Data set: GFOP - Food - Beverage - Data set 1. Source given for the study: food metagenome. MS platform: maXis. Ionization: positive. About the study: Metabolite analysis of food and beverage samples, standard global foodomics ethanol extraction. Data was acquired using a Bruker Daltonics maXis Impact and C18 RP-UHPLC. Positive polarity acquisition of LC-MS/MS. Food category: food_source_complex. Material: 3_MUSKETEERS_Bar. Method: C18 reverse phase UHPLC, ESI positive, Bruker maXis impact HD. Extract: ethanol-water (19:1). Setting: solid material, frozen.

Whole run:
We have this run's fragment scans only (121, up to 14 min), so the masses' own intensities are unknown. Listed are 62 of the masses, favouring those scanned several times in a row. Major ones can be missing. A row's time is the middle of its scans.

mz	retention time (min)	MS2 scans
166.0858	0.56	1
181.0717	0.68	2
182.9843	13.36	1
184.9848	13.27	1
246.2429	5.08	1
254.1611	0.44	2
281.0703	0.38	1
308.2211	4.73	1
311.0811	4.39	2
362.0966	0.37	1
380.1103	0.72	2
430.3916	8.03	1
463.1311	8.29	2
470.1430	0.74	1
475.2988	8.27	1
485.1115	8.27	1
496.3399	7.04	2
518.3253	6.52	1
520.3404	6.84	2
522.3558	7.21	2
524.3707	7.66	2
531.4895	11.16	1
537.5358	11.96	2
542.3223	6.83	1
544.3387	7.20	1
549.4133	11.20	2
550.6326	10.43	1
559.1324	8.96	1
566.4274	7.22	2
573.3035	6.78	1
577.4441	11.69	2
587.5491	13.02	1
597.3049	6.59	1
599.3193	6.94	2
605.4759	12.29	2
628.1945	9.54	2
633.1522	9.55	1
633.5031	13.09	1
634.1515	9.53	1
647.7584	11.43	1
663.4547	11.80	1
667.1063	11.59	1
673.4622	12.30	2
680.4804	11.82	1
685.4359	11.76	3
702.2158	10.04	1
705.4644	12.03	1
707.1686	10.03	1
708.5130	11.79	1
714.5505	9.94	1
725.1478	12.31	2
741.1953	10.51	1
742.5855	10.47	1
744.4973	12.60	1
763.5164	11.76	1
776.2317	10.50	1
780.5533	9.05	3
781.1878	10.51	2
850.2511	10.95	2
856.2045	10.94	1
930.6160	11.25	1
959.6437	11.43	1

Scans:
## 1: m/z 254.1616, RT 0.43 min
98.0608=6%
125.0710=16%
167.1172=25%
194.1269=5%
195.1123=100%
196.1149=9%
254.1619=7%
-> [M+H]+ of C11H19N5O2; a weak lead is Verpacamide A, NC(N)=NCCCC1NC(=O)C2CCCN2C1=O or something close to it. Class: Carboxylic acids and derivatives.
Assigned peaks:
  125.0710 = C6H9N2O+ loss of C5H11N3O
  167.1172 = C9H15N2O+ loss of C2H5N3O
  195.1123 = C10H15N2O2+ loss of CH5N3
  254.1619 = C11H20N5O2+ (precursor)

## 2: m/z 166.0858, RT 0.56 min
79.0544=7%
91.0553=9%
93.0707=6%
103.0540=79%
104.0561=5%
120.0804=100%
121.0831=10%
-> [M+H]+ of Phenylalanine (C9H11NO2); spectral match. NC(Cc1ccccc1)C(=O)O. (Organic acids and derivatives / Carboxylic acids and derivatives).
Assigned peaks:
  79.0544 = C6H7+ loss of C3H5NO2
  103.0540 = C8H7+ loss of CH5NO2
  120.0804 = C8H10N+ phenylalanine immonium

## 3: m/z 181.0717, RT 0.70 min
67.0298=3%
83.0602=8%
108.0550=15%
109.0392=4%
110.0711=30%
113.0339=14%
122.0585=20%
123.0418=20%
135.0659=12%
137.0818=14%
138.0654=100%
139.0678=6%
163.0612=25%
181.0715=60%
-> Putatively Theobromine (C7H8N4O2, [M+H]+): Cn1cnc2c1c(=O)[nH]c(=O)n2C. Belongs to Organoheterocyclic compounds / Imidazopyrimidines.
Assigned peaks:
  67.0298 = C3H3N2+ loss of C4H6N2O2
  83.0602 = C4H7N2+ loss of C3H2N2O2
  108.0550 = C5H6N3+ loss of C2H3NO2
  109.0392 = C5H5N2O+ loss of C2H4N2O
  110.0711 = C5H8N3+ loss of C2HNO2
  113.0339 = C4H5N2O2+ loss of C3H4N2
  122.0585 = C5H6N4+•
  123.0418 = C5H5N3O+•
  135.0659 = C6H7N4+ loss of CH2O2
  137.0818 = C6H9N4+ loss of CO2
  138.0654 = C6H8N3O+ loss of HNCO
  163.0612 = C7H7N4O+ loss of H2O
  181.0715 = C7H9N4O2+ (precursor)

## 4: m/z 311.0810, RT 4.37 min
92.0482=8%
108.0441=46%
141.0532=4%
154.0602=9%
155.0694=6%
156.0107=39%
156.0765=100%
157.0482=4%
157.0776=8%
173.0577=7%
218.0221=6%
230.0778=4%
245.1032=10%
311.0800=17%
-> Likely Sulfadimethoxine, COc1cc(NS(=O)(=O)c2ccc(N)cc2)nc(OC)n1 (C12H14N4O4S, [M+H]+). Class: Benzene and substituted derivatives.
Structure candidates for C12H14N4O4S [M+H]+, most likely first:
  Sulfadimethoxine, COc1cc(NS(=O)(=O)c2ccc(N)cc2)nc(OC)n1 79%
  sulphamoprine, COc1cc(OC)nc(NS(=O)(=O)c2ccc(N)cc2)n1 9%
  Sulfadoxine, COc1ncnc(NS(=O)(=O)c2ccc(N)cc2)c1OC 5%
  not listed 7%
Assigned peaks:
  108.0441 = C6H6NO+
  154.0602 = C6H8N3O2+ loss of C6H7NO2S
  155.0694 = C8H11O3+ loss of C4H4N4OS
  156.0107 = C6H6NO2S+ loss of C6H9N3O2
  156.0765 = C6H10N3O2+ loss of C6H5NO2S
  157.0482 = C7H9O4+ loss of C5H6N4S
  218.0221 = C6H8N3O4S+ loss of C6H7N
  245.1032 = C12H13N4O2+ loss of H2O2S
  311.0800 = C12H15N4O4S+ (precursor)

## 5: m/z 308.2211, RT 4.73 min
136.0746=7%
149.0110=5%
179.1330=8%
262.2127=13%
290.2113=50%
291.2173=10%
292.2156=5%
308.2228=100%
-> Likely formula C18H29NO3 ([M+H]+, ion C18H30NO3+).
Structure candidates for C18H29NO3 [M+H]+, most likely first:
  1-hydroxy-12-(5-hydroxy-6-methylpyridin-2-yl)dodecan-6-one, Cc1nc(CCCCCCC(=O)CCCCCO)ccc1O 6%
  12-(4-hydroxyanilino)dodecanoic acid, O=C(O)CCCCCCCCCCCNc1ccc(O)cc1 4%
  O=C(O)CC1(CN2CC3(CCCCC3)CC2=O)CCCCC1 3%
  not listed 87%
Assigned peaks:
  136.0746 = C8H10NO+ loss of C10H20O2
  290.2113 = C18H28NO2+ loss of H2O
  308.2228 = C18H30NO3+ (precursor)

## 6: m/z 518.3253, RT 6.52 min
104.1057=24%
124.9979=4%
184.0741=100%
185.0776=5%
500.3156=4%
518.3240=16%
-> Lipid: LPC 18:3 (C26H48NO7P, [M+H]+).

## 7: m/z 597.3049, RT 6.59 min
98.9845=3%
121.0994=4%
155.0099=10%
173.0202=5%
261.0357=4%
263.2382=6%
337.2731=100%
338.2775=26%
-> Tentatively the lipid LPI 18:2 (C27H49O12P, [M+H]+).
Assigned peaks:
  155.0099 = C3H8O5P+
  173.0202 = C3H10O6P+
  337.2731 = C21H37O3+

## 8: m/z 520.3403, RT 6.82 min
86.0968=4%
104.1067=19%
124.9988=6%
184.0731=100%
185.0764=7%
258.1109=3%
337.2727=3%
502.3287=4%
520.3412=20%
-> lysophosphatidylcholine; LPC 18:2; C26H50NO7P; [M+H]+. The chain is known only by its carbons and double bonds.
Assigned peaks:
  104.1067 = C5H14NO+
  124.9988 = C2H6O4P+
  184.0731 = C5H15NO4P+
  502.3287 = C26H49NO6P+ loss of H2O
  520.3412 = C26H51NO7P+ (precursor)

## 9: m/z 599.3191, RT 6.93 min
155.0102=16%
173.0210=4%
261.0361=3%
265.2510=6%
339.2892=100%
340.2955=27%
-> Likely formula C27H51O12P ([M+H]+, ion C27H52O12P+). Class: Glycerophospholipids.
Assigned peaks:
  155.0102 = C3H8O5P+
  265.2510 = C18H33O+
  339.2892 = C21H39O3+

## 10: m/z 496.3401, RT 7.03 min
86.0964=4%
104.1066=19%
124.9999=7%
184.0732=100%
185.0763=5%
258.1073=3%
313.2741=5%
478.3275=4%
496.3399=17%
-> Lipid: LPC 16:0 (C24H50NO7P, [M+H]+). Branching and the place of the chain on the backbone are not determined.
Assigned peaks:
  86.0964 = C5H12N+
  104.1066 = C5H14NO+
  124.9999 = C2H6O4P+
  184.0732 = C5H15NO4P+
  313.2741 = C19H37O3+ loss of C5H14NO4P
  478.3275 = C24H49NO6P+ loss of H2O
  496.3399 = C24H51NO7P+ (precursor)

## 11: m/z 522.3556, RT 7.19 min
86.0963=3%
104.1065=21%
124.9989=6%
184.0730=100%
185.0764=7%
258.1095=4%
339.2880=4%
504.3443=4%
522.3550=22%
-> Lipid: LPC 18:1 (C26H52NO7P, [M+H]+).
Assigned peaks:
  104.1065 = C5H14NO+
  124.9989 = C2H6O4P+
  184.0730 = C5H15NO4P+
  339.2880 = C21H39O3+ loss of C5H14NO4P
  504.3443 = C26H51NO6P+ loss of H2O
  522.3550 = C26H53NO7P+ (precursor)

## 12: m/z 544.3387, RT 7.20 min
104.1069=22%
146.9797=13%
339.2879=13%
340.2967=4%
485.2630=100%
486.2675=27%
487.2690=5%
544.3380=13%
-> Elutes with scan 11, and together they fit one molecule, C26H52NO7P, as [M+H]+ there and [M+Na]+ here. So this ion is probably C26H52NNaO7P+.
Assigned peaks:
  104.1069 = C5H14NO+
  339.2879 = C21H39O3+
  485.2630 = C23H43NaO7P+ loss of C3H9N
  544.3380 = C26H52NNaO7P+ (precursor)

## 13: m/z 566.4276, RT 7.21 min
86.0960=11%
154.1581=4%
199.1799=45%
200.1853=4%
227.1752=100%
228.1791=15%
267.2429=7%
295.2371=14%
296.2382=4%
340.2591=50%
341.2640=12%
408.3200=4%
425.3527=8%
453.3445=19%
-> Likely formula C30H55N5O5 ([M+H]+, ion C30H56N5O5+). Class: Carboxylic acids and derivatives.
Structure candidates for C30H55N5O5 [M+H]+, most likely first:
  CC(C)CC1NC(=O)C(CC(C)C)NC(=O)C(CC(C)C)NC(=O)C(CC(C)C)NC(=O)C(CC(C)C)NC1=O 19%
  Viscumamide, CCC(C)C1NC(=O)C(CC(C)C)NC(=O)C(C(C)CC)NC(=O)C(CC(C)C)NC(=O)C(CC(C)C)NC1=O 13%
  Clavatustide C, CCC(C)C1NC(=O)C(CC(C)C)NC(=O)C(CC(C)C)NC(=O)C(CC(C)C)NC(=O)C(C(C)CC)NC1=O 7%
  Cyclo-(L-Ile-Leu-Leu-Leu-Leu), CCC(C)C1NC(=O)C(CC(C)C)NC(=O)C(CC(C)C)NC(=O)C(CC(C)C)NC(=O)C(CC(C)C)NC1=O 7%
  not listed 54%
Assigned peaks:
  86.0960 = C5H12N+
  154.1581 = C10H20N+
  199.1799 = C11H23N2O+
  227.1752 = C12H23N2O2+
  267.2429 = C16H31N2O+
  295.2371 = C17H31N2O2+
  340.2591 = C18H34N3O3+
  408.3200 = C23H42N3O3+ loss of C7H14N2O2
  425.3527 = C28H45N2O+

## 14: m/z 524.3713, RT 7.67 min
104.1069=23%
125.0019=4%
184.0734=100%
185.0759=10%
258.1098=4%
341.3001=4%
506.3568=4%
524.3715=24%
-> Level 3: LPC 18:0 | C26H54NO7P | [M+H]+.
Assigned peaks:
  104.1069 = C5H14NO+
  184.0734 = C5H15NO4P+
  524.3715 = C26H55NO7P+ (precursor)

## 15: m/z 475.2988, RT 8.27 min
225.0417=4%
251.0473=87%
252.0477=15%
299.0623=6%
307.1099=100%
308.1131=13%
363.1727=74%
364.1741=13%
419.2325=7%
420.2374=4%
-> Likely formula C28H43O4P ([M+H]+, ion C28H44O4P+).

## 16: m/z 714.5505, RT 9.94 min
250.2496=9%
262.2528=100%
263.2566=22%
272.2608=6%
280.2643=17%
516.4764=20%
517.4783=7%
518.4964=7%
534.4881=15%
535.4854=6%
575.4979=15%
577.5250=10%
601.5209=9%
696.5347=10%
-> Tentatively the lipid HexCer 34:2;O3 (C40H75NO9, [M+H]+). This scan alone may not settle the call.
Assigned peaks:
  262.2528 = C18H32N+
  516.4764 = C34H62NO2+ loss of C6H14O7
  534.4881 = C34H64NO3+ loss of C6H12O6
  535.4854 = C38H63O+

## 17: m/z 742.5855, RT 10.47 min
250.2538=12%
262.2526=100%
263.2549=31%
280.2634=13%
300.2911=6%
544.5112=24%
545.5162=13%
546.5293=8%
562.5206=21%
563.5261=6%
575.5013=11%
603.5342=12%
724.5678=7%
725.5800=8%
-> Likely formula C42H79NO9 ([M+H]+, ion C42H80NO9+). Class: Sphingolipids.
Assigned peaks:
  262.2526 = C18H32N+
  280.2634 = C18H34NO+
  545.5162 = C36H67NO2+•
  575.5013 = C37H67O4+ loss of C5H13NO5
  603.5342 = C39H71O4+ loss of C3H9NO5
  724.5678 = C42H78NO8+ loss of H2O

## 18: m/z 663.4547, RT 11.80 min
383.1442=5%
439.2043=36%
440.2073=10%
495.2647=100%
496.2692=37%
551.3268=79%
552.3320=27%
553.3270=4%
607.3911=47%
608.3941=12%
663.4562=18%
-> [M+H]+, C42H63O4P, CC(C)(C)c1cc(C(C)(C)C)ccc1OP(=O)(Oc1ccc(C(C)(C)C)cc1C(C)(C)C)Oc1ccc(C(C)(C)C)cc1C(C)(C)C, Tris(2,4-di-tert-butylphenyl)phosphate [level 2]. Compound class: Organic acids and derivatives / Organic phosphoric acids and derivatives.
Assigned peaks:
  495.2647 = C30H40O4P+ loss of C12H24
  551.3268 = C34H48O4P+ loss of C8H16
  607.3911 = C38H56O4P+ loss of C4H8
  663.4562 = C42H64O4P+ (precursor)

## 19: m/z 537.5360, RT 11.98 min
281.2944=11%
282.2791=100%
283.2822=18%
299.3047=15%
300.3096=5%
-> [M+H]+ of C34H68N2O2; a weak lead is N-[2-(hexadecanoylamino)ethyl]hexadecanamide, CCCCCCCCCCCCCCCC(=O)NCCNC(=O)CCCCCCCCCCCCCCC or something close to it. Class: Fatty Acyls.
Assigned peaks:
  281.2944 = C18H37N2+
  282.2791 = C18H36NO+
  299.3047 = C18H39N2O+

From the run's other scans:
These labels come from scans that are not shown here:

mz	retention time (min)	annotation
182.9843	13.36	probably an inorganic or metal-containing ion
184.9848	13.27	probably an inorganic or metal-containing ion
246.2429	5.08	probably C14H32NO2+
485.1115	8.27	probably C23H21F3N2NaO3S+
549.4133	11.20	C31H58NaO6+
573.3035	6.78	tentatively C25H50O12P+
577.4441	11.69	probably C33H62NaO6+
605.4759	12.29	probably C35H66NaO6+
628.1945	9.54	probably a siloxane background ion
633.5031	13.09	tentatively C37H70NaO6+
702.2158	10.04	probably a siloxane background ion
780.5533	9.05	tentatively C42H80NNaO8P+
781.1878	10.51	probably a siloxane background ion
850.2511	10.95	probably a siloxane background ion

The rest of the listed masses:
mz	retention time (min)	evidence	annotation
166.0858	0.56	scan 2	putatively Phenylalanine, C9H11NO2 [M+H]+
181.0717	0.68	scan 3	putatively Theobromine, C7H8N4O2 [M+H]+
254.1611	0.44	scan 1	tentatively Verpacamide A or an isomer, C11H19N5O2 [M+H]+
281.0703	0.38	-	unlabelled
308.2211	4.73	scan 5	probably C18H29NO3 [M+H]+
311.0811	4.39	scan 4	likely Sulfadimethoxine, C12H14N4O4S [M+H]+, often an added standard
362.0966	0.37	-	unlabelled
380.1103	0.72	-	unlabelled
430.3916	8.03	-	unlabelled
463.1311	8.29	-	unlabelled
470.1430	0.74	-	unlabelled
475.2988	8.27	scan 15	probably C28H43O4P [M+H]+
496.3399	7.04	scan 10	LPC 16:0, C24H50NO7P [M+H]+
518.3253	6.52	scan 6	LPC 18:3, C26H48NO7P [M+H]+
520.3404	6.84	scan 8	LPC 18:2, C26H50NO7P [M+H]+
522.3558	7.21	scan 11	LPC 18:1, C26H52NO7P [M+H]+
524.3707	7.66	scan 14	LPC 18:0, C26H54NO7P [M+H]+
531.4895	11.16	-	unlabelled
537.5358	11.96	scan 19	tentatively N-[2-(hexadecanoylamino)ethyl]hexadecanamide or an isomer, C34H68N2O2 [M+H]+, usually a lab contaminant
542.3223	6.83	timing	probably [M+Na]+ of the molecule that gives 520.3404 (LPC 18:2)
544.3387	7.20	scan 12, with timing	probably [M+Na]+ of the molecule that gives 522.3558 (LPC 18:1)
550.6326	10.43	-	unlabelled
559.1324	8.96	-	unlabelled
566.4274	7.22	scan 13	probably C30H55N5O5 [M+H]+
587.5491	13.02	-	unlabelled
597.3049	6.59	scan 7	tentatively LPI 18:2, C27H49O12P [M+H]+
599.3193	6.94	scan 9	probably C27H51O12P [M+H]+
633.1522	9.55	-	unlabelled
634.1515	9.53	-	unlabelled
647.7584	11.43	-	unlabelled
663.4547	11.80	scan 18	putatively Tris(2,4-di-tert-butylphenyl)phosphate, C42H63O4P [M+H]+, usually a lab contaminant
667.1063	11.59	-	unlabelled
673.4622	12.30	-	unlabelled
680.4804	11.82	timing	probably [M+NH4]+ of the molecule that gives 663.4547 (putatively Tris(2,4-di-tert-butylphenyl)phosphate), usually a lab contaminant
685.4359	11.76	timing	probably [M+Na]+ of the molecule that gives 663.4547 (putatively Tris(2,4-di-tert-butylphenyl)phosphate), usually a lab contaminant
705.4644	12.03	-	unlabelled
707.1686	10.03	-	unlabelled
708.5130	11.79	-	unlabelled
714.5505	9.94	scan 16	tentatively HexCer 34:2;O3, C40H75NO9 [M+H]+
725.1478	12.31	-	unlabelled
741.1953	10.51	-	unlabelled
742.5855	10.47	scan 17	probably C42H79NO9 [M+H]+
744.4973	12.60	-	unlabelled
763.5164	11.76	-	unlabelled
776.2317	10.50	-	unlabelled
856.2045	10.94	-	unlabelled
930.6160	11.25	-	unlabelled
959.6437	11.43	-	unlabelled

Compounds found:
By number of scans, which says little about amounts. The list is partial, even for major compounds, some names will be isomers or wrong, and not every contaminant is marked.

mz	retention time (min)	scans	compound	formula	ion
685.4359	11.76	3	putatively Tris(2,4-di-tert-butylphenyl)phosphate, usually a lab contaminant	C42H63O4P	probably [M+Na]+
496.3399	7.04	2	LPC 16:0	C24H50NO7P	[M+H]+
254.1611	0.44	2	tentatively Verpacamide A or an isomer	C11H19N5O2	[M+H]+
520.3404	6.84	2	LPC 18:2	C26H50NO7P	[M+H]+
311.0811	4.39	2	likely Sulfadimethoxine, often an added standard	C12H14N4O4S	[M+H]+
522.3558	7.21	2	LPC 18:1	C26H52NO7P	[M+H]+
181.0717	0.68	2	putatively Theobromine	C7H8N4O2	[M+H]+
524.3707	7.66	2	LPC 18:0	C26H54NO7P	[M+H]+
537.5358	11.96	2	tentatively N-[2-(hexadecanoylamino)ethyl]hexadecanamide or an isomer, usually a lab contaminant	C34H68N2O2	[M+H]+
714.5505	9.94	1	tentatively HexCer 34:2;O3	C40H75NO9	[M+H]+
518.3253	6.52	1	LPC 18:3	C26H48NO7P	[M+H]+
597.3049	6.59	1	tentatively LPI 18:2	C27H49O12P	[M+H]+
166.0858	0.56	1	putatively Phenylalanine	C9H11NO2	[M+H]+